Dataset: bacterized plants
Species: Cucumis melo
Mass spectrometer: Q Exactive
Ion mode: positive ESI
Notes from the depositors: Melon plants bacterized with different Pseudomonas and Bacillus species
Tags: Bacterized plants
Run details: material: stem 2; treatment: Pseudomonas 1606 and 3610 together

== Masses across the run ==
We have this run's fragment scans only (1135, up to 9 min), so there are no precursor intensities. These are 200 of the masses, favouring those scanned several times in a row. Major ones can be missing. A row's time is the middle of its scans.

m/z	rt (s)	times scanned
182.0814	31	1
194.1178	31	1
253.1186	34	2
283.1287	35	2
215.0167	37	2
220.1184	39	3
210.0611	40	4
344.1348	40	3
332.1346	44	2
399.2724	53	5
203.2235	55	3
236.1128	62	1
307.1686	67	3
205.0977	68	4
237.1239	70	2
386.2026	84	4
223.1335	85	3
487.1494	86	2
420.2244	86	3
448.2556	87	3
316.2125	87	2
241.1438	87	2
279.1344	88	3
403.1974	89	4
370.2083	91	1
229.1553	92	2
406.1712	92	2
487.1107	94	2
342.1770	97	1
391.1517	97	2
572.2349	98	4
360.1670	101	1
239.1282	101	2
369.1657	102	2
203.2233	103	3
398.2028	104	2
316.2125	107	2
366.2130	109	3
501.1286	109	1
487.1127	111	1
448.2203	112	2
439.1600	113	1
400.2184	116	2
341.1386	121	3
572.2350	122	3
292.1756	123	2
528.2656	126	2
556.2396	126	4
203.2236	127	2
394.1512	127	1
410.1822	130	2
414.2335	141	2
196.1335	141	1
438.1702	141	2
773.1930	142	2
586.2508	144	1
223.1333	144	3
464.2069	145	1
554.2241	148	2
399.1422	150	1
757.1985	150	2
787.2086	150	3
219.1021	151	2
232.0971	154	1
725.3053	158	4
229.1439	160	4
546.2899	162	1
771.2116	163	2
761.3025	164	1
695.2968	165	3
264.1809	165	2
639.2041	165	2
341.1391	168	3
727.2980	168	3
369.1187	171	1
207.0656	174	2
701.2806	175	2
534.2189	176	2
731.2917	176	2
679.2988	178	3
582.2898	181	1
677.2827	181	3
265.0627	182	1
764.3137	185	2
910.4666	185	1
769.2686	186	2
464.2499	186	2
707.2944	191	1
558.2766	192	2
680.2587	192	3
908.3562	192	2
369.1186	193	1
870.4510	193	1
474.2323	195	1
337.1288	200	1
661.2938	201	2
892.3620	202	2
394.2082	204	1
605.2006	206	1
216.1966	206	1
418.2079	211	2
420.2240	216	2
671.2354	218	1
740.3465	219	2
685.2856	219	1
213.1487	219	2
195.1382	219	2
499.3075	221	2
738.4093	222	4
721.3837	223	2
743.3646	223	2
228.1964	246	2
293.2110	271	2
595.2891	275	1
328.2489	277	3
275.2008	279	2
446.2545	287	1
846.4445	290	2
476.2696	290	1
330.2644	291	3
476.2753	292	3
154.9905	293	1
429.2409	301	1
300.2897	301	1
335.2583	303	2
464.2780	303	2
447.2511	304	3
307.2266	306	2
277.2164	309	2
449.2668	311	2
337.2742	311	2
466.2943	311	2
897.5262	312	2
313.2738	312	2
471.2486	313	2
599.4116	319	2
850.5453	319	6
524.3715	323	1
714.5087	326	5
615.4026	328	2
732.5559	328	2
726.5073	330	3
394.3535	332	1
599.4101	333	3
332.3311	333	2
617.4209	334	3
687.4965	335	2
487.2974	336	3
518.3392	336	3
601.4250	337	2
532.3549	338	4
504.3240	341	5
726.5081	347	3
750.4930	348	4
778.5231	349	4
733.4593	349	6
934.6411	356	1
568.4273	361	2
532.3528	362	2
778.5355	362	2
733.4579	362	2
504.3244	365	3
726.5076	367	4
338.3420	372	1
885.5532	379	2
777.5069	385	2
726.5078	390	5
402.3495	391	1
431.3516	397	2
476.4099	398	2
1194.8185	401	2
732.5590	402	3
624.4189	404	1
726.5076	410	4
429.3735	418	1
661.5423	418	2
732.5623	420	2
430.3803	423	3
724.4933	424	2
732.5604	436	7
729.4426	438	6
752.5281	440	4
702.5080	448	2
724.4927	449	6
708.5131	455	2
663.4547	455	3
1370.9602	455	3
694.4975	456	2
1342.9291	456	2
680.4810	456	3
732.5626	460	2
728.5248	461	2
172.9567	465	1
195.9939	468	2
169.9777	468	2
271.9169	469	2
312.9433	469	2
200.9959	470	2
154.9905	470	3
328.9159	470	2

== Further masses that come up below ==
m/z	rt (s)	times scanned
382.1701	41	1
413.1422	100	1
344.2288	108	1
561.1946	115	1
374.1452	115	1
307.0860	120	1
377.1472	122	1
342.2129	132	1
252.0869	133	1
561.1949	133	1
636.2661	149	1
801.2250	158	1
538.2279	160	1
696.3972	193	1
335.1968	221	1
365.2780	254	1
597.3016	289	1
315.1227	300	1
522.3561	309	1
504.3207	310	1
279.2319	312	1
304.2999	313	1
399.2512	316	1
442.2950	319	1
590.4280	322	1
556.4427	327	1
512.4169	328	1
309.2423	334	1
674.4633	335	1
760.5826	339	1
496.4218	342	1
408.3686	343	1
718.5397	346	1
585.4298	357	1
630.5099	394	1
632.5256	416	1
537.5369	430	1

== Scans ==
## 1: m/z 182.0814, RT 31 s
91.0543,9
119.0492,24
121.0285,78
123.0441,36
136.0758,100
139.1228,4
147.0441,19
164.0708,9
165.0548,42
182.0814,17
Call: Formula C9H11NO3, ion [M+H]+. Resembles Tyrosine (NC(Cc1ccc(O)cc1)C(=O)O) but not peak for peak; possibly an isomer.
Fragment ions: 91.0543 = C7H7+ (loss of C2H5NO3) | 119.0492 = C8H7O+ (loss of CH5NO2) | 123.0441 = C7H7O2+ (loss of C2H5NO) | 136.0758 = C8H10NO+ (loss of CH2O2) | 147.0441 = C9H7O2+ (loss of H2O + NH3) | 165.0548 = C9H9O3+ (loss of NH3) | 182.0814 = precursor

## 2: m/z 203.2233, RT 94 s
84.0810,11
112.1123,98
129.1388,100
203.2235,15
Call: [M+H]+ of C10H26N4: Spermine, NCCCNCCCCNCCCN.
Possible structures for C10H26N4 [M+H]+ (probability): 0.92 Spermine, NCCCNCCCCNCCCN | 0.08 other
Fragment ions: 84.0810 = C5H10N+ | 129.1388 = C7H17N2+ (piece *CCCCNCCCN) | 203.2235 = precursor

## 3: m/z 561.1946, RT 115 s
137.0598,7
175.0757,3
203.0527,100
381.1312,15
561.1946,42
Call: Level 2: Tanegoside (Not validated) | C26H34O12 | [M+Na]+ | COc1cc(C2OCC(C(OC3OC(CO)C(O)C(O)C3O)c3ccc(O)c(OC)c3)C2CO)ccc1O No standard was run, so an isomer is possible.
Fragment ions: 137.0598 = C8H9O2+ | 175.0757 = C11H11O2+ | 203.0527 = C6H12NaO6+ | 381.1312 = C20H22NaO6+ | 561.1946 = precursor

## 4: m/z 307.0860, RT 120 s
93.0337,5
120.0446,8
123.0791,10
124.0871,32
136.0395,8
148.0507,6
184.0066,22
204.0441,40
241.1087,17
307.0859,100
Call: [M+H]+ of C13H14N4O3S, probably Cc1cc(C)nc(NS(=O)(=O)c2ccc(NC=O)cc2)n1. Likely class: Benzene and substituted derivatives.
Possible structures for C13H14N4O3S [M+H]+ (probability): 0.73 Cc1cc(C)nc(NS(=O)(=O)c2ccc(NC=O)cc2)n1 | 0.27 other
Fragment ions: 93.0337 = C6H5O+ | 120.0446 = C7H6NO+ (piece *c1ccc(NC=O)cc1) | 123.0791 = C6H9N3+• | 124.0871 = C6H10N3+ (piece *Nc1nc(C)cc(C)n1) | 136.0395 = C7H6NO2+ | 148.0507 = C7H6N3O+ | 184.0066 = C7H6NO3S+ (piece *S(=O)(=O)c1ccc(NC=O)cc1) | 204.0441 = C6H10N3O3S+ | 241.1087 = C13H13N4O+ (loss of H2O2S) | 307.0859 = precursor

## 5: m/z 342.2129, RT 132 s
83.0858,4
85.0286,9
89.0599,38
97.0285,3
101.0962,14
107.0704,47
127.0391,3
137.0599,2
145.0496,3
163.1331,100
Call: [M+NH4]+ of C14H28O8; probably CCCCOCCOCCOC1OC(CO)C(O)C(O)C1O or a near isomer. Likely class: Organooxygen compounds.
Fragment ions: 85.0286 = C4H5O2+ | 89.0599 = C4H9O2+ | 101.0962 = C6H13O+ | 107.0704 = C4H11O3+ | 163.1331 = C8H19O3+

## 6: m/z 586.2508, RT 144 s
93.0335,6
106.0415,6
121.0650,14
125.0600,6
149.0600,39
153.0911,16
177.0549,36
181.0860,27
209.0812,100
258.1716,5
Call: [M+NH4]+ of C27H36O13; a weak lead is Citrusin B, COc1cc(C(O)C(CO)Oc2c(OC)cc(C=CCO)cc2OC)ccc1OC1OC(CO)C(O)C(O)C1O or something close to it.
Possible structures for C27H36O13 [M+NH4]+ (probability): 0.30 Citrusin B, COc1cc(C(O)C(CO)Oc2c(OC)cc(C=CCO)cc2OC)ccc1OC1OC(CO)C(O)C(O)C1O | 0.11 Guaiacylglycerol beta-sinapyl ether 7-O-glucoside, COc1cc(C(OC2OC(CO)C(O)C(O)C2O)C(CO)Oc2c(OC)cc(C=CCO)cc2OC)ccc1O | 0.03 COc1cc(C(O)C(CO)Oc2c(OC)cc(C=CCOC3OC(CO)C(O)C(O)C3O)cc2OC)ccc1O | 0.56 other
Fragment ions: 93.0335 = C6H5O+ | 121.0650 = C8H9O+ | 125.0600 = C7H9O2+ | 149.0600 = C9H9O2+ | 153.0911 = C9H13O2+ | 177.0549 = C10H9O3+ | 181.0860 = C10H13O3+ | 209.0812 = C11H13O4+

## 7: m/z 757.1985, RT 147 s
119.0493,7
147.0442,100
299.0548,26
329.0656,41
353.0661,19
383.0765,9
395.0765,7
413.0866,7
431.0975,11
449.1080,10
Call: C36H36O18, [M+H]+: Isoorientin-2''-O-(6'''-(E)-P-coumaroyl)-glucoside or an isomer (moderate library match). O=C(C=Cc1ccc(O)cc1)OCC1OC(OC2C(c3c(O)cc4oc(-c5ccc(O)c(O)c5)cc(=O)c4c3O)OC(CO)C(O)C2O)C(O)C(O)C1O.
Fragment ions: 147.0442 = C9H7O2+ | 299.0548 = C16H11O6+ | 329.0656 = C17H13O7+ | 353.0661 = C19H13O7+ | 383.0765 = C20H15O8+ | 413.0866 = C21H17O9+ | 449.1080 = C21H21O11+

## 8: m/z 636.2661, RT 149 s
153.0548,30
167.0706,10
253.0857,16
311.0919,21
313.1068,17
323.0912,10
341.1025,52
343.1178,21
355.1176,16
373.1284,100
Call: [M+NH4]+ of C31H38O13; a weak lead is COc1cc(C(O)C(CO)Oc2c(OC)cc(C3Oc4c(OC)cc(C(O)C(O)CO)cc4C3CO)cc2OC)ccc1O or something close to it. This scan alone may not settle the call.
Possible structures for C31H38O13 [M+NH4]+ (probability): 0.26 COc1cc(C(O)C(CO)Oc2c(OC)cc(C3Oc4c(OC)cc(C(O)C(O)CO)cc4C3CO)cc2OC)ccc1O | 0.74 other
Fragment ions: 153.0548 = C8H9O3+ | 167.0706 = C9H11O3+ | 253.0857 = C16H13O3+ | 311.0919 = C18H15O5+ | 313.1068 = C18H17O5+ | 323.0912 = C19H15O5+ | 341.1025 = C19H17O6+ | 343.1178 = C19H19O6+ | 355.1176 = C20H19O6+ | 373.1284 = C20H21O7+

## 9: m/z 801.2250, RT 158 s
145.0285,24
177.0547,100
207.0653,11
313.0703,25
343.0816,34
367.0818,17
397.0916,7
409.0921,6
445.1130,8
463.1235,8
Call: [M+H]+ of C38H40O19; a weak lead is 6'''-O-Sinapoylsaponarin, COc1cc(C=CC(=O)OCC2OC(Oc3cc4oc(-c5ccc(O)cc5)cc(=O)c4c(O)c3C3OC(CO)C(O)C(O)C3O)C(O)C(O)C2O)cc(OC)c1O or something close to it. Likely class: Flavonoids.
Possible structures for C38H40O19 [M+H]+ (probability): 0.13 6'''-O-Sinapoylsaponarin, COc1cc(C=CC(=O)OCC2OC(Oc3cc4oc(-c5ccc(O)cc5)cc(=O)c4c(O)c3C3OC(CO)C(O)C(O)C3O)C(O)C(O)C2O)cc(OC)c1O | 0.09 2''-O-(6-sinapoylglucosyl)isovitexin, COc1cc(C=CC(=O)OCC2OC(OC3C(c4c(O)cc5oc(-c6ccc(O)cc6)cc(=O)c5c4O)OC(CO)C(O)C3O)C(O)C(O)C2O)cc(OC)c1O | 0.78 other
Fragment ions: 145.0285 = C9H5O2+ | 177.0547 = C10H9O3+ | 207.0653 = C11H11O4+ | 313.0703 = C17H13O6+ | 343.0816 = C18H15O7+ | 367.0818 = C20H15O7+ | 397.0916 = C21H17O8+ | 409.0921 = C22H17O8+ | 445.1130 = C22H21O10+ | 463.1235 = C22H23O11+

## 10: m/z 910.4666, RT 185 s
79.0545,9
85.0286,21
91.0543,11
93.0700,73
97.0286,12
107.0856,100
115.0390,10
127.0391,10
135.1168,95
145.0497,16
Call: [2M+NH4]+ of C21H34O10; probably CC1(C)C2CC=C(COC3OC(COC4OCC(O)(CO)C4O)C(O)C(O)C3O)C1C2 or a near isomer. Another ion of the same compound would help confirm this.
Fragment ions: 79.0545 = C6H7+ | 85.0286 = C4H5O2+ | 91.0543 = C7H7+ | 93.0700 = C7H9+ | 97.0286 = C5H5O2+ | 107.0856 = C8H11+ | 115.0390 = C5H7O3+ | 127.0391 = C6H7O3+ | 135.1168 = C10H15+ | 145.0497 = C6H9O4+

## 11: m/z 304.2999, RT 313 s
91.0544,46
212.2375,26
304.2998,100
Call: [M]+ of C21H38N: Benzododecinium, CCCCCCCCCCCC[N+](C)(C)Cc1ccccc1, or an isomer much like it. Likely class: Benzene and substituted derivatives.
Fragment ions: 91.0544 = C7H7+ | 212.2375 = C14H30N+ (loss of C7H8) | 304.2998 = precursor

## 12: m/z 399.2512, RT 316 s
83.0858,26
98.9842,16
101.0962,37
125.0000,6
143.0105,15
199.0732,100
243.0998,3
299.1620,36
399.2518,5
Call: [M+H]+, C18H39O7P, CCCCOCCOP(=O)(OCCOCCCC)OCCOCCCC, Tri(butoxyethyl)phosphate [level 2].
Fragment ions: 83.0858 = C6H11+ | 98.9842 = H4O4P+ | 101.0962 = C6H13O+ (piece *CCOCCCC) | 125.0000 = C2H6O4P+ | 143.0105 = C2H8O5P+ | 199.0732 = C6H16O5P+ | 243.0998 = C8H20O6P+ | 299.1620 = C12H28O6P+ (piece *OP(=O)(OCCOCCCC)OCCOCCCC) | 399.2518 = precursor

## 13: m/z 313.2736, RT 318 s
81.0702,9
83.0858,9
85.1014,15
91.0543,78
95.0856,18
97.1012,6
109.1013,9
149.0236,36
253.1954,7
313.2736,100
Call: Likely the lipid MG 16:0 (C19H38O4, [M+H-H2O]+).
Fragment ions: 81.0702 = C6H9+ | 83.0858 = C6H11+ | 85.1014 = C6H13+ | 91.0543 = C7H7+ | 95.0856 = C7H11+ | 97.1012 = C7H13+ | 109.1013 = C8H13+ | 313.2736 = precursor

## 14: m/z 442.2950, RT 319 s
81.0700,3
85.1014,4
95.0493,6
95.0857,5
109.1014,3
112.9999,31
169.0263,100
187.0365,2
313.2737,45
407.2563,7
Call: [M+NH4]+ of C20H41O7P; a weak lead is CCCCCCCCCCCCCCCC(=O)OCC(O)COP(=O)(O)OC or something close to it.
Fragment ions: 85.1014 = C6H13+ | 95.0493 = C6H7O+ | 95.0857 = C7H11+ | 112.9999 = CH6O4P+ | 169.0263 = C4H10O5P+ | 313.2737 = C19H37O3+ | 407.2563 = C20H40O6P+ (loss of H2O + NH3)

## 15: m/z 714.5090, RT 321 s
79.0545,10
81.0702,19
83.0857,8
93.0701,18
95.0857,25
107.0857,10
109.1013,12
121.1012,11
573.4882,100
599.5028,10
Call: Fragments are those of a phosphatidylethanolamine. Mass fits PE 34:3, C39H72NO8P, as [M+H]+. Sum composition; the individual chains are not resolved.
Fragment ions: 79.0545 = C6H7+ | 81.0702 = C6H9+ | 83.0857 = C6H11+ | 93.0701 = C7H9+ | 95.0857 = C7H11+ | 107.0857 = C8H11+ | 109.1013 = C8H13+ | 121.1012 = C9H13+ | 573.4882 = C37H65O4+

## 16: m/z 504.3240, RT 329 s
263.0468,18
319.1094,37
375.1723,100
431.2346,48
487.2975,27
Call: [M+NH4]+ of C29H43O4P; best candidate, uncertain: CC(C)(C)c1cc2c(c(C(C)(C)C)c1)OP(=O)(O)Oc1c(cc(C(C)(C)C)cc1C(C)(C)C)C2.
Possible structures for C29H43O4P [M+NH4]+ (probability): 0.63 CC(C)(C)c1cc2c(c(C(C)(C)C)c1)OP(=O)(O)Oc1c(cc(C(C)(C)C)cc1C(C)(C)C)C2 | 0.37 other
Fragment ions: 263.0468 = C13H12O4P+ | 319.1094 = C17H20O4P+ | 375.1723 = C21H28O4P+ | 431.2346 = C25H36O4P+ (loss of C4H11N) | 487.2975 = C29H44O4P+ (loss of NH3)

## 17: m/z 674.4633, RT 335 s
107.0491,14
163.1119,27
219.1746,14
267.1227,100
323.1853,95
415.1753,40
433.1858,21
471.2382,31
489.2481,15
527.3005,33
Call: [M+NH4]+ of C39H60O8, probably CC(C)(C)c1cc(CCC(=O)OCC(CO)(CO)COC(=O)CCc2cc(C(C)(C)C)c(O)c(C(C)(C)C)c2)cc(C(C)(C)C)c1O.
Possible structures for C39H60O8 [M+NH4]+ (probability): 0.77 CC(C)(C)c1cc(CCC(=O)OCC(CO)(CO)COC(=O)CCc2cc(C(C)(C)C)c(O)c(C(C)(C)C)c2)cc(C(C)(C)C)c1O | 0.23 other
Fragment ions: 107.0491 = C7H7O+ hydroxybenzyl | 163.1119 = C11H15O+ | 219.1746 = C15H23O+ (piece *Cc1cc(C(C)(C)C)c(O)c(C(C)(C)C)c1) | 267.1227 = C14H19O5+ | 323.1853 = C18H27O5+ | 433.1858 = C23H29O8+ | 489.2481 = C27H37O8+

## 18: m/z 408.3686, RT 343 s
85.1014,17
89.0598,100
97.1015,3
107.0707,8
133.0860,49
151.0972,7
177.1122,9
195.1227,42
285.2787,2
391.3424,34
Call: [M+NH4]+ of C22H46O5; a weak lead is 2-[2-[2-(2-tetradecoxyethoxy)ethoxy]ethoxy]ethanol, CCCCCCCCCCCCCCOCCOCCOCCOCCO or something close to it.
Fragment ions: 85.1014 = C6H13+ | 107.0707 = C4H11O3+ | 151.0972 = C6H15O4+ | 195.1227 = C8H19O5+ | 391.3424 = C22H47O5+ (loss of NH3)

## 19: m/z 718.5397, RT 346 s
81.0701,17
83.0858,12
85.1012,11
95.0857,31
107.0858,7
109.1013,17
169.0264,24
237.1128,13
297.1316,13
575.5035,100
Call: [M+NH4]+ of C39H73O8P; a weak lead is 1-palmitoyl-2-linoleoyl-glycero-3-phosphoethanol, CCCCCC=CCC=CCCCCCCCC(=O)OC(COC(=O)CCCCCCCCCCCCCCC)COP(=O)(O)OCC or something close to it.
Fragment ions: 81.0701 = C6H9+ | 83.0858 = C6H11+ | 85.1012 = C6H13+ | 95.0857 = C7H11+ | 107.0858 = C8H11+ | 109.1013 = C8H13+ | 169.0264 = C4H10O5P+ | 237.1128 = C13H17O4+ | 575.5035 = C37H67O4+

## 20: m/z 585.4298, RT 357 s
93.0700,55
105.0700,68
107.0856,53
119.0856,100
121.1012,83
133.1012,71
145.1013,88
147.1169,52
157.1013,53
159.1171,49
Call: C40H56O3, [M+H]+: Antheraxanthin or an isomer (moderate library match). CC(C=CC=C(C)C=CC1=C(C)CC(O)CC1(C)C)=CC=CC=C(C)C=CC=C(C)C=CC12OC1(C)CC(O)CC2(C)C.
Fragment ions: 93.0700 = C7H9+ | 105.0700 = C8H9+ | 107.0856 = C8H11+ | 119.0856 = C9H11+ | 121.1012 = C9H13+ | 133.1012 = C10H13+ | 145.1013 = C11H13+ | 147.1169 = C11H15+ | 157.1013 = C12H13+ | 159.1171 = C12H15+

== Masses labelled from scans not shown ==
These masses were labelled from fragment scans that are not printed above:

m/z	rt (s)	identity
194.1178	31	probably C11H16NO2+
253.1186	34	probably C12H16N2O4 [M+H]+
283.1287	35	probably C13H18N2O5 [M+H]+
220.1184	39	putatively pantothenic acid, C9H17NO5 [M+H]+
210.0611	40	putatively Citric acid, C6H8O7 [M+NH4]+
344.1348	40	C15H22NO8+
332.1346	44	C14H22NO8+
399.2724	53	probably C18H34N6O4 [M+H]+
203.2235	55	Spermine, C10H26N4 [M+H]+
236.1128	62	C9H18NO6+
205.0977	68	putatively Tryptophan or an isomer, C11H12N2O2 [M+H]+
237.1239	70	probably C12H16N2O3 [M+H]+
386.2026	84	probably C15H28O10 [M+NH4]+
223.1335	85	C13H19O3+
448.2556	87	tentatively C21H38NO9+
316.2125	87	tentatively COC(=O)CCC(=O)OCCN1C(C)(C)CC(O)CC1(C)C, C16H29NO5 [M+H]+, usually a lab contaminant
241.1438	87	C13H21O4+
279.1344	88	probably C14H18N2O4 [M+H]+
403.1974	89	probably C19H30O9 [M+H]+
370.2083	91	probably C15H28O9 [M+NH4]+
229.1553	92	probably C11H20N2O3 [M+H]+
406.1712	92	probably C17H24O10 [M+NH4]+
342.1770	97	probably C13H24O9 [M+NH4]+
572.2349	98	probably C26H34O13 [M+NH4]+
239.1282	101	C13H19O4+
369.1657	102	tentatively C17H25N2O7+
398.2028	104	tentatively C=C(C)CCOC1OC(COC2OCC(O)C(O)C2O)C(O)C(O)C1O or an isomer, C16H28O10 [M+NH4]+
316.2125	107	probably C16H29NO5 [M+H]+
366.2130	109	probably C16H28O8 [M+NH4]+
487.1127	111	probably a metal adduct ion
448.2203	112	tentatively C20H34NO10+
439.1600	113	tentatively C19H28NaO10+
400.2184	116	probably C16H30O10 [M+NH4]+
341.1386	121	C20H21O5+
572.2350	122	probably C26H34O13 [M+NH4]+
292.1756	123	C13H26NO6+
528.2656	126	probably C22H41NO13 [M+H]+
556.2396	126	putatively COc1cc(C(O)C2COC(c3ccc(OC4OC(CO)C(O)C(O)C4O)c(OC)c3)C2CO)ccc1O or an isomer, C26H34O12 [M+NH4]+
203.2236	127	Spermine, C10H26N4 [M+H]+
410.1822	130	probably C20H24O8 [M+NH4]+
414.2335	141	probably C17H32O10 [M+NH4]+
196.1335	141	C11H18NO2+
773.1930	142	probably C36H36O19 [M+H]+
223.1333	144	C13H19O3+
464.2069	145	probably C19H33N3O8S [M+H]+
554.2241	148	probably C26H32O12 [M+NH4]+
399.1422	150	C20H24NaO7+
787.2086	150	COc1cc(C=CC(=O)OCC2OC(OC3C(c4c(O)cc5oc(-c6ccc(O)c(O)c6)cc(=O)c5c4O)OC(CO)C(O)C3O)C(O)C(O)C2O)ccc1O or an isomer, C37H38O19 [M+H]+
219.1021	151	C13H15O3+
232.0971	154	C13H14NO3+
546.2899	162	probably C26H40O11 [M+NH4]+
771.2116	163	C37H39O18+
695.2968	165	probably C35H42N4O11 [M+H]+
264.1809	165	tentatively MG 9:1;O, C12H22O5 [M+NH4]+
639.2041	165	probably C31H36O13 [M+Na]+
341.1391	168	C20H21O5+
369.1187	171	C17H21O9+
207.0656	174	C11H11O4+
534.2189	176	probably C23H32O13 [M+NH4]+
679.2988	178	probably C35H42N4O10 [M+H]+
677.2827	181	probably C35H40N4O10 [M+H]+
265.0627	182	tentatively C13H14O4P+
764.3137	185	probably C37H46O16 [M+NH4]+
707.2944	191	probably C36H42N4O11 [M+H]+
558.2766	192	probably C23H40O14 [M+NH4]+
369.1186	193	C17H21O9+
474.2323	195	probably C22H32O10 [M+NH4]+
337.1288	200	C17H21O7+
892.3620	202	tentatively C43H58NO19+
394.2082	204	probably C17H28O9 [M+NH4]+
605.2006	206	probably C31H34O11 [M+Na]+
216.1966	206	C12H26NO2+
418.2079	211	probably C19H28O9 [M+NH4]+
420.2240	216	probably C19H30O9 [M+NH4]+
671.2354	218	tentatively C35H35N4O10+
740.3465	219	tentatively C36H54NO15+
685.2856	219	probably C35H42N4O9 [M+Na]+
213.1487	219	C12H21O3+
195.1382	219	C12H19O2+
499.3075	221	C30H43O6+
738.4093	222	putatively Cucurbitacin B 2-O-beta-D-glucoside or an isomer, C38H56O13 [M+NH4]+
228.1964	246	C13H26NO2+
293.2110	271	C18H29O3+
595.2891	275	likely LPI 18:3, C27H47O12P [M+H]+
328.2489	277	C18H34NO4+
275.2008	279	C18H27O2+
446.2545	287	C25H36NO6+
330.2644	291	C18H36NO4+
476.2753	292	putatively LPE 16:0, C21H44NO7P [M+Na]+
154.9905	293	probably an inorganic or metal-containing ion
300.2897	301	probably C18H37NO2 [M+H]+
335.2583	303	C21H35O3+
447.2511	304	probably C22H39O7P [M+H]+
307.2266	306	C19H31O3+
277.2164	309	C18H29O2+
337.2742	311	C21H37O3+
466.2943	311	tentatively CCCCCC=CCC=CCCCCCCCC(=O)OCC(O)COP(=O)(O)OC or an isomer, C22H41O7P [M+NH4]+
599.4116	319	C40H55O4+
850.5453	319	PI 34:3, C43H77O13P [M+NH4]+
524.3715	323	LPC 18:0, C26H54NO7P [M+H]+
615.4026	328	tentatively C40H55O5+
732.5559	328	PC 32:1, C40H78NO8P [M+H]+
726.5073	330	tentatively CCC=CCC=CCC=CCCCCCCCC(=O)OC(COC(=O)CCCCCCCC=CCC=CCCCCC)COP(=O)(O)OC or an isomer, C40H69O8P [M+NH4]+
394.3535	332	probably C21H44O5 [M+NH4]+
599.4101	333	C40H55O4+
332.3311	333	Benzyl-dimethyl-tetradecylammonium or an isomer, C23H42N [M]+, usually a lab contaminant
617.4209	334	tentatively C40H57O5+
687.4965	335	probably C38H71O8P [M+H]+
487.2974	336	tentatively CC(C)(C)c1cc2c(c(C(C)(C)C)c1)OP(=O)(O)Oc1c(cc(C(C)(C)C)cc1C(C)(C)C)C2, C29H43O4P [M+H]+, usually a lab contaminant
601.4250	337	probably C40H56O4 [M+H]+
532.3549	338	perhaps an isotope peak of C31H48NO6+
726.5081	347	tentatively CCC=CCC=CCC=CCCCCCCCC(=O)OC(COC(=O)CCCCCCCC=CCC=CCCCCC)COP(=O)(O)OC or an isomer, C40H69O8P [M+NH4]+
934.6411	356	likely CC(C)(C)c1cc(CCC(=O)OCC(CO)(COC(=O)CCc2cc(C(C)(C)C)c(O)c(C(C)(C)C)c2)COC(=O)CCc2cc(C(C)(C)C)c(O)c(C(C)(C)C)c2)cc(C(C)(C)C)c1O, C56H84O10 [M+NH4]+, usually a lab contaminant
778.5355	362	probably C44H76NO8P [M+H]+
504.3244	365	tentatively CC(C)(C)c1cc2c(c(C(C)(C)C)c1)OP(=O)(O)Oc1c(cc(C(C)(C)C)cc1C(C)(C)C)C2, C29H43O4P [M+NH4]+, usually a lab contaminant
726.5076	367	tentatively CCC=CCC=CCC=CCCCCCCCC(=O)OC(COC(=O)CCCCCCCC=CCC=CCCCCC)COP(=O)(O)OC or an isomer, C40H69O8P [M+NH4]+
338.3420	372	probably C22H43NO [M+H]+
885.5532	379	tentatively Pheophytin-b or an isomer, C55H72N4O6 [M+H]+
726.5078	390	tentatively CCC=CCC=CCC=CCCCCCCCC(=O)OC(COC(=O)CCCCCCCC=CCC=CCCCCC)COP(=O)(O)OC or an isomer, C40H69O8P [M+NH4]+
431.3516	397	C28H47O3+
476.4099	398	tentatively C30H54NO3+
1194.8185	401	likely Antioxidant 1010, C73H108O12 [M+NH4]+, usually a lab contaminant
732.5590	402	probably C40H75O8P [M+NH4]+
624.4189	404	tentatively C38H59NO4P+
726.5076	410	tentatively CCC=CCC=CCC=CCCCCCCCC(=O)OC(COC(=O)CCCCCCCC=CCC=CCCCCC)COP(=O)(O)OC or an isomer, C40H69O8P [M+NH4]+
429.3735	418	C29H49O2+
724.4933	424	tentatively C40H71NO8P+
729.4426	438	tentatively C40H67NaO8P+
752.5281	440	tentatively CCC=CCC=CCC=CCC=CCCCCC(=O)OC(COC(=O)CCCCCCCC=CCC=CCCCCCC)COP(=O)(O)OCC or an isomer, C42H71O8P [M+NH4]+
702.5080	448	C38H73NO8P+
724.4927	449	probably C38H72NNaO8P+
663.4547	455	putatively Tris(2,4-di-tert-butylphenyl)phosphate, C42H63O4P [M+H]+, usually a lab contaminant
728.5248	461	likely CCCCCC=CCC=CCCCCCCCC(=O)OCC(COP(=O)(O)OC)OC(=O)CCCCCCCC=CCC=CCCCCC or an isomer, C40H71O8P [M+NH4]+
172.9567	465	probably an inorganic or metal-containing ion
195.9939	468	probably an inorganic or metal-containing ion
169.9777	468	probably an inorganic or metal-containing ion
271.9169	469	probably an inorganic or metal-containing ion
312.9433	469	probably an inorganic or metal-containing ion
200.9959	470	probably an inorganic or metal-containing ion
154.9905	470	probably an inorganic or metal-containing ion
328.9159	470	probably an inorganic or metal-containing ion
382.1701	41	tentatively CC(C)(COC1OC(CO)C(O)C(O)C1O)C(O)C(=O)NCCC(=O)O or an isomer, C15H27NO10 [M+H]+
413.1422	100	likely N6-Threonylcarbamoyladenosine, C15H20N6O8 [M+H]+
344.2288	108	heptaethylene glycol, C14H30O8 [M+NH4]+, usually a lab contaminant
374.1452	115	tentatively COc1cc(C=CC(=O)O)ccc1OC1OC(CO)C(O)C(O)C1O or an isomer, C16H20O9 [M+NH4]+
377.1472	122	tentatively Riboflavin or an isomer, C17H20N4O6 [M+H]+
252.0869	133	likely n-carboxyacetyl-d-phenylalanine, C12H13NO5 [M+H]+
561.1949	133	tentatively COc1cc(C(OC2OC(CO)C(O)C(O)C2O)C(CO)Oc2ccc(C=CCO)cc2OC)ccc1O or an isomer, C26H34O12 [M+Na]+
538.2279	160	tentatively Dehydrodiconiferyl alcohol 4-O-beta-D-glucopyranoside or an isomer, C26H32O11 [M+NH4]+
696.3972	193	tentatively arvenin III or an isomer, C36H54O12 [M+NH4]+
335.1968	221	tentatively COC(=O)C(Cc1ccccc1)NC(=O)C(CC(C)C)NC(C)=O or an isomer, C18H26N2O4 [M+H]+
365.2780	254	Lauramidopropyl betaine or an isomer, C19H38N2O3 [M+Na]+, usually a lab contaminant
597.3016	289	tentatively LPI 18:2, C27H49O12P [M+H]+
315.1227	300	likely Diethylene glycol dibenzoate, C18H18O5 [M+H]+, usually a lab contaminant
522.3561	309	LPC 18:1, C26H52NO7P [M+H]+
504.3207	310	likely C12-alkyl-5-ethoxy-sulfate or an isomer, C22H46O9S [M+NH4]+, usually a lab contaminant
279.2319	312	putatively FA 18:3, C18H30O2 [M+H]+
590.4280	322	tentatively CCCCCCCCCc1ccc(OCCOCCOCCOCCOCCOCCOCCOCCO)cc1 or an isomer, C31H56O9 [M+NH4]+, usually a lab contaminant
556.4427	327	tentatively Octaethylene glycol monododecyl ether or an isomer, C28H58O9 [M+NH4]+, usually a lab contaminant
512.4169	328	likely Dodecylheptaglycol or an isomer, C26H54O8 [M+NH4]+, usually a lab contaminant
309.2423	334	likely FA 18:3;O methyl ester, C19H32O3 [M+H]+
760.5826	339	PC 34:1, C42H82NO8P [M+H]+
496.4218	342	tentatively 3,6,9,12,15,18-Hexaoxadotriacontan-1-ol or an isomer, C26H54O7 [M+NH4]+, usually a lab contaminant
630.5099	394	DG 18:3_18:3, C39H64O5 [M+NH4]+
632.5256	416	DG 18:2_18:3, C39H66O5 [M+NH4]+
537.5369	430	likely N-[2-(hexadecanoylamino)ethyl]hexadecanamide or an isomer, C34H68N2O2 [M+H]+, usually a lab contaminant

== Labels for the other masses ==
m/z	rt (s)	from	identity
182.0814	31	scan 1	tentatively Tyrosine or an isomer, C9H11NO3 [M+H]+
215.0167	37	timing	probably [M+Na]+ of the molecule that gives 210.0611 (putatively Citric acid)
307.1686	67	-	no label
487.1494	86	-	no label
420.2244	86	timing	probably [M+NH4]+ of the molecule that gives 403.1974 (C19H30O9)
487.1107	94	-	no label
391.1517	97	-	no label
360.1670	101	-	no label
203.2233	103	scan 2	Spermine, C10H26N4 [M+H]+
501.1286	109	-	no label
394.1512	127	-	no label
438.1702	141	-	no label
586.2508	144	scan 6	tentatively Citrusin B or an isomer, C27H36O13 [M+NH4]+
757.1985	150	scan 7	tentatively Isoorientin-2''-O-(6'''-(E)-P-coumaroyl)-glucoside or an isomer, C36H36O18 [M+H]+
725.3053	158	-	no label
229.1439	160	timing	probably [M+H-H2O]+ of the molecule that gives 264.1809 (tentatively MG 9:1;O)
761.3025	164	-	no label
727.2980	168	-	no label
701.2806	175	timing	probably [M+Na]+ of the molecule that gives 679.2988 (C35H42N4O10)
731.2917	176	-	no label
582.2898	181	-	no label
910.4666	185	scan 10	likely CC1(C)C2CC=C(COC3OC(COC4OCC(O)(CO)C4O)C(O)C(O)C3O)C1C2 or an isomer, C21H34O10 [2M+NH4]+
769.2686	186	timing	probably [M+Na]+ of the molecule that gives 764.3137 (C37H46O16)
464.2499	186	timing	probably [M+NH4]+ of the molecule that gives 910.4666 (C21H34O10)
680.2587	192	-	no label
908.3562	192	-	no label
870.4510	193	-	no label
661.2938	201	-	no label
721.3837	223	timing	probably [M+H]+ of the molecule that gives 738.4093 (putatively Cucurbitacin B 2-O-beta-D-glucoside or an isomer)
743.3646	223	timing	probably [M+Na]+ of the molecule that gives 738.4093 (putatively Cucurbitacin B 2-O-beta-D-glucoside or an isomer)
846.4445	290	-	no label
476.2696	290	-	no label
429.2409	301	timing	probably [M+H-H2O]+ of the molecule that gives 447.2511 (C22H39O7P)
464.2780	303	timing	probably [M+NH4]+ of the molecule that gives 447.2511 (C22H39O7P)
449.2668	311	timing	probably [M+H]+ of the molecule that gives 466.2943 (tentatively CCCCCC=CCC=CCCCCCCCC(=O)OCC(O)COP(=O)(O)OC or an isomer)
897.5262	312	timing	probably [2M+H]+ of the molecule that gives 466.2943 (tentatively CCCCCC=CCC=CCCCCCCCC(=O)OCC(O)COP(=O)(O)OC or an isomer)
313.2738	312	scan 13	likely MG 16:0, C19H38O4 [M+H-H2O]+
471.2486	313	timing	probably [M+Na]+ of the molecule that gives 466.2943 (tentatively CCCCCC=CCC=CCCCCCCCC(=O)OCC(O)COP(=O)(O)OC or an isomer)
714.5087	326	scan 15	PE 34:3, C39H72NO8P [M+H]+
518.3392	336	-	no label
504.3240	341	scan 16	tentatively CC(C)(C)c1cc2c(c(C(C)(C)C)c1)OP(=O)(O)Oc1c(cc(C(C)(C)C)cc1C(C)(C)C)C2, C29H43O4P [M+NH4]+, usually a lab contaminant
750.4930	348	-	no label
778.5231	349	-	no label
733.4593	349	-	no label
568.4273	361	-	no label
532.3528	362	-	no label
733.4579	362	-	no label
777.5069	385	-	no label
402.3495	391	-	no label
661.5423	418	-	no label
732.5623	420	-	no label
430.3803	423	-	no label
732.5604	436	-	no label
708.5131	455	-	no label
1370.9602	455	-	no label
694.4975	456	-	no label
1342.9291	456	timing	probably [2M+NH4]+ of the molecule that gives 663.4547 (putatively Tris(2,4-di-tert-butylphenyl)phosphate), usually a lab contaminant
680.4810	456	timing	probably [M+NH4]+ of the molecule that gives 663.4547 (putatively Tris(2,4-di-tert-butylphenyl)phosphate), usually a lab contaminant
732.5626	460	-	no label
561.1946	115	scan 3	putatively Tanegoside (Not validated) or an isomer, C26H34O12 [M+Na]+
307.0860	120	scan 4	likely Cc1cc(C)nc(NS(=O)(=O)c2ccc(NC=O)cc2)n1, C13H14N4O3S [M+H]+
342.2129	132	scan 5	likely CCCCOCCOCCOC1OC(CO)C(O)C(O)C1O or an isomer, C14H28O8 [M+NH4]+, usually a lab contaminant
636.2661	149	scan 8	tentatively COc1cc(C(O)C(CO)Oc2c(OC)cc(C3Oc4c(OC)cc(C(O)C(O)CO)cc4C3CO)cc2OC)ccc1O or an isomer, C31H38O13 [M+NH4]+
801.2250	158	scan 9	tentatively 6'''-O-Sinapoylsaponarin or an isomer, C38H40O19 [M+H]+
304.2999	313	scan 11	Benzododecinium or an isomer, C21H38N [M]+, usually a lab contaminant
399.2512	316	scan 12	putatively Tri(butoxyethyl)phosphate, C18H39O7P [M+H]+, usually a lab contaminant
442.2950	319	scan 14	tentatively CCCCCCCCCCCCCCCC(=O)OCC(O)COP(=O)(O)OC or an isomer, C20H41O7P [M+NH4]+
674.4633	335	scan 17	likely CC(C)(C)c1cc(CCC(=O)OCC(CO)(CO)COC(=O)CCc2cc(C(C)(C)C)c(O)c(C(C)(C)C)c2)cc(C(C)(C)C)c1O, C39H60O8 [M+NH4]+, usually a lab contaminant
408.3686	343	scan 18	tentatively 2-[2-[2-(2-tetradecoxyethoxy)ethoxy]ethoxy]ethanol or an isomer, C22H46O5 [M+NH4]+, usually a lab contaminant
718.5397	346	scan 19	tentatively 1-palmitoyl-2-linoleoyl-glycero-3-phosphoethanol or an isomer, C39H73O8P [M+NH4]+
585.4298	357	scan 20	tentatively Antheraxanthin or an isomer, C40H56O3 [M+H]+

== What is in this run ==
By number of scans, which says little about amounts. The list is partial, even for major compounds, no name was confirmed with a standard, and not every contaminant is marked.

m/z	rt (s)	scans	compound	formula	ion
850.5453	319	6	PI 34:3	C43H77O13P	[M+NH4]+
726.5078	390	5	tentatively CCC=CCC=CCC=CCCCCCCCC(=O)OC(COC(=O)CCCCCCCC=CCC=CCCCCC)COP(=O)(O)OC or an isomer	C40H69O8P	[M+NH4]+
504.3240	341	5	tentatively CC(C)(C)c1cc2c(c(C(C)(C)C)c1)OP(=O)(O)Oc1c(cc(C(C)(C)C)cc1C(C)(C)C)C2, usually a lab contaminant	C29H43O4P	[M+NH4]+
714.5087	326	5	PE 34:3	C39H72NO8P	[M+H]+
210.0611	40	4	putatively Citric acid	C6H8O7	[M+NH4]+
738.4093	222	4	putatively Cucurbitacin B 2-O-beta-D-glucoside or an isomer	C38H56O13	[M+NH4]+
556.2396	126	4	putatively COc1cc(C(O)C2COC(c3ccc(OC4OC(CO)C(O)C(O)C4O)c(OC)c3)C2CO)ccc1O or an isomer	C26H34O12	[M+NH4]+
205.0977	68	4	putatively Tryptophan or an isomer	C11H12N2O2	[M+H]+
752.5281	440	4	tentatively CCC=CCC=CCC=CCC=CCCCCC(=O)OC(COC(=O)CCCCCCCC=CCC=CCCCCCC)COP(=O)(O)OCC or an isomer	C42H71O8P	[M+NH4]+
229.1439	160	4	tentatively MG 9:1;O	C12H22O5	probably [M+H-H2O]+
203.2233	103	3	Spermine	C10H26N4	[M+H]+
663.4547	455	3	putatively Tris(2,4-di-tert-butylphenyl)phosphate, usually a lab contaminant	C42H63O4P	[M+H]+
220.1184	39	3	putatively pantothenic acid	C9H17NO5	[M+H]+
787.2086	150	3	COc1cc(C=CC(=O)OCC2OC(OC3C(c4c(O)cc5oc(-c6ccc(O)c(O)c6)cc(=O)c5c4O)OC(CO)C(O)C3O)C(O)C(O)C2O)ccc1O or an isomer	C37H38O19	[M+H]+
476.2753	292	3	putatively LPE 16:0	C21H44NO7P	[M+Na]+
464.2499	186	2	likely CC1(C)C2CC=C(COC3OC(COC4OCC(O)(CO)C4O)C(O)C(O)C3O)C1C2 or an isomer	C21H34O10	probably [M+NH4]+
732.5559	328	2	PC 32:1	C40H78NO8P	[M+H]+
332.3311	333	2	Benzyl-dimethyl-tetradecylammonium or an isomer, usually a lab contaminant	C23H42N	[M]+
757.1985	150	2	tentatively Isoorientin-2''-O-(6'''-(E)-P-coumaroyl)-glucoside or an isomer	C36H36O18	[M+H]+
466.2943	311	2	tentatively CCCCCC=CCC=CCCCCCCCC(=O)OCC(O)COP(=O)(O)OC or an isomer	C22H41O7P	[M+NH4]+
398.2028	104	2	tentatively C=C(C)CCOC1OC(COC2OCC(O)C(O)C2O)C(O)C(O)C1O or an isomer	C16H28O10	[M+NH4]+
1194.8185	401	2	likely Antioxidant 1010, usually a lab contaminant	C73H108O12	[M+NH4]+
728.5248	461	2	likely CCCCCC=CCC=CCCCCCCCC(=O)OCC(COP(=O)(O)OC)OC(=O)CCCCCCCC=CCC=CCCCCC or an isomer	C40H71O8P	[M+NH4]+
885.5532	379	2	tentatively Pheophytin-b or an isomer	C55H72N4O6	[M+H]+
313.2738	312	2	likely MG 16:0	C19H38O4	[M+H-H2O]+
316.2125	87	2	tentatively COC(=O)CCC(=O)OCCN1C(C)(C)CC(O)CC1(C)C, usually a lab contaminant	C16H29NO5	[M+H]+
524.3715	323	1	LPC 18:0	C26H54NO7P	[M+H]+
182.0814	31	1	tentatively Tyrosine or an isomer	C9H11NO3	[M+H]+
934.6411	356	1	likely CC(C)(C)c1cc(CCC(=O)OCC(CO)(COC(=O)CCc2cc(C(C)(C)C)c(O)c(C(C)(C)C)c2)COC(=O)CCc2cc(C(C)(C)C)c(O)c(C(C)(C)C)c2)cc(C(C)(C)C)c1O, usually a lab contaminant	C56H84O10	[M+NH4]+
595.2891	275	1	likely LPI 18:3	C27H47O12P	[M+H]+
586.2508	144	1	tentatively Citrusin B or an isomer	C27H36O13	[M+NH4]+
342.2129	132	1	likely CCCCOCCOCCOC1OC(CO)C(O)C(O)C1O or an isomer, usually a lab contaminant	C14H28O8	[M+NH4]+
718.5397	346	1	tentatively 1-palmitoyl-2-linoleoyl-glycero-3-phosphoethanol or an isomer	C39H73O8P	[M+NH4]+
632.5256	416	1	DG 18:2_18:3	C39H66O5	[M+NH4]+
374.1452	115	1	tentatively COc1cc(C=CC(=O)O)ccc1OC1OC(CO)C(O)C(O)C1O or an isomer	C16H20O9	[M+NH4]+
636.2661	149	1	tentatively COc1cc(C(O)C(CO)Oc2c(OC)cc(C3Oc4c(OC)cc(C(O)C(O)CO)cc4C3CO)cc2OC)ccc1O or an isomer	C31H38O13	[M+NH4]+
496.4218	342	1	tentatively 3,6,9,12,15,18-Hexaoxadotriacontan-1-ol or an isomer, usually a lab contaminant	C26H54O7	[M+NH4]+
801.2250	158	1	tentatively 6'''-O-Sinapoylsaponarin or an isomer	C38H40O19	[M+H]+
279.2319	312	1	putatively FA 18:3	C18H30O2	[M+H]+
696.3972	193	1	tentatively arvenin III or an isomer	C36H54O12	[M+NH4]+
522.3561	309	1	LPC 18:1	C26H52NO7P	[M+H]+
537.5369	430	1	likely N-[2-(hexadecanoylamino)ethyl]hexadecanamide or an isomer, usually a lab contaminant	C34H68N2O2	[M+H]+
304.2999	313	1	Benzododecinium or an isomer, usually a lab contaminant	C21H38N	[M]+
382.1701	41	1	tentatively CC(C)(COC1OC(CO)C(O)C(O)C1O)C(O)C(=O)NCCC(=O)O or an isomer	C15H27NO10	[M+H]+
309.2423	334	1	likely FA 18:3;O methyl ester	C19H32O3	[M+H]+
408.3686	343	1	tentatively 2-[2-[2-(2-tetradecoxyethoxy)ethoxy]ethoxy]ethanol or an isomer, usually a lab contaminant	C22H46O5	[M+NH4]+
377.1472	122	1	tentatively Riboflavin or an isomer	C17H20N4O6	[M+H]+
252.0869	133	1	likely n-carboxyacetyl-d-phenylalanine	C12H13NO5	[M+H]+
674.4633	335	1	likely CC(C)(C)c1cc(CCC(=O)OCC(CO)(CO)COC(=O)CCc2cc(C(C)(C)C)c(O)c(C(C)(C)C)c2)cc(C(C)(C)C)c1O, usually a lab contaminant	C39H60O8	[M+NH4]+
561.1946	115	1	putatively Tanegoside (Not validated) or an isomer	C26H34O12	[M+Na]+
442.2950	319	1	tentatively CCCCCCCCCCCCCCCC(=O)OCC(O)COP(=O)(O)OC or an isomer	C20H41O7P	[M+NH4]+
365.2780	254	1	Lauramidopropyl betaine or an isomer, usually a lab contaminant	C19H38N2O3	[M+Na]+
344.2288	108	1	heptaethylene glycol, usually a lab contaminant	C14H30O8	[M+NH4]+
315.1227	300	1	likely Diethylene glycol dibenzoate, usually a lab contaminant	C18H18O5	[M+H]+
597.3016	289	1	tentatively LPI 18:2	C27H49O12P	[M+H]+
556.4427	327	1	tentatively Octaethylene glycol monododecyl ether or an isomer, usually a lab contaminant	C28H58O9	[M+NH4]+
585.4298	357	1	tentatively Antheraxanthin or an isomer	C40H56O3	[M+H]+
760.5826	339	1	PC 34:1	C42H82NO8P	[M+H]+
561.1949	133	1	tentatively COc1cc(C(OC2OC(CO)C(O)C(O)C2O)C(CO)Oc2ccc(C=CCO)cc2OC)ccc1O or an isomer	C26H34O12	[M+Na]+
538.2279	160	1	tentatively Dehydrodiconiferyl alcohol 4-O-beta-D-glucopyranoside or an isomer	C26H32O11	[M+NH4]+
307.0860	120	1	likely Cc1cc(C)nc(NS(=O)(=O)c2ccc(NC=O)cc2)n1	C13H14N4O3S	[M+H]+
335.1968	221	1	tentatively COC(=O)C(Cc1ccccc1)NC(=O)C(CC(C)C)NC(C)=O or an isomer	C18H26N2O4	[M+H]+
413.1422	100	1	likely N6-Threonylcarbamoyladenosine	C15H20N6O8	[M+H]+
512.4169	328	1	likely Dodecylheptaglycol or an isomer, usually a lab contaminant	C26H54O8	[M+NH4]+
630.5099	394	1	DG 18:3_18:3	C39H64O5	[M+NH4]+
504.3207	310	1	likely C12-alkyl-5-ethoxy-sulfate or an isomer, usually a lab contaminant	C22H46O9S	[M+NH4]+
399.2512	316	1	putatively Tri(butoxyethyl)phosphate, usually a lab contaminant	C18H39O7P	[M+H]+
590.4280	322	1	tentatively CCCCCCCCCc1ccc(OCCOCCOCCOCCOCCOCCOCCOCCO)cc1 or an isomer, usually a lab contaminant	C31H56O9	[M+NH4]+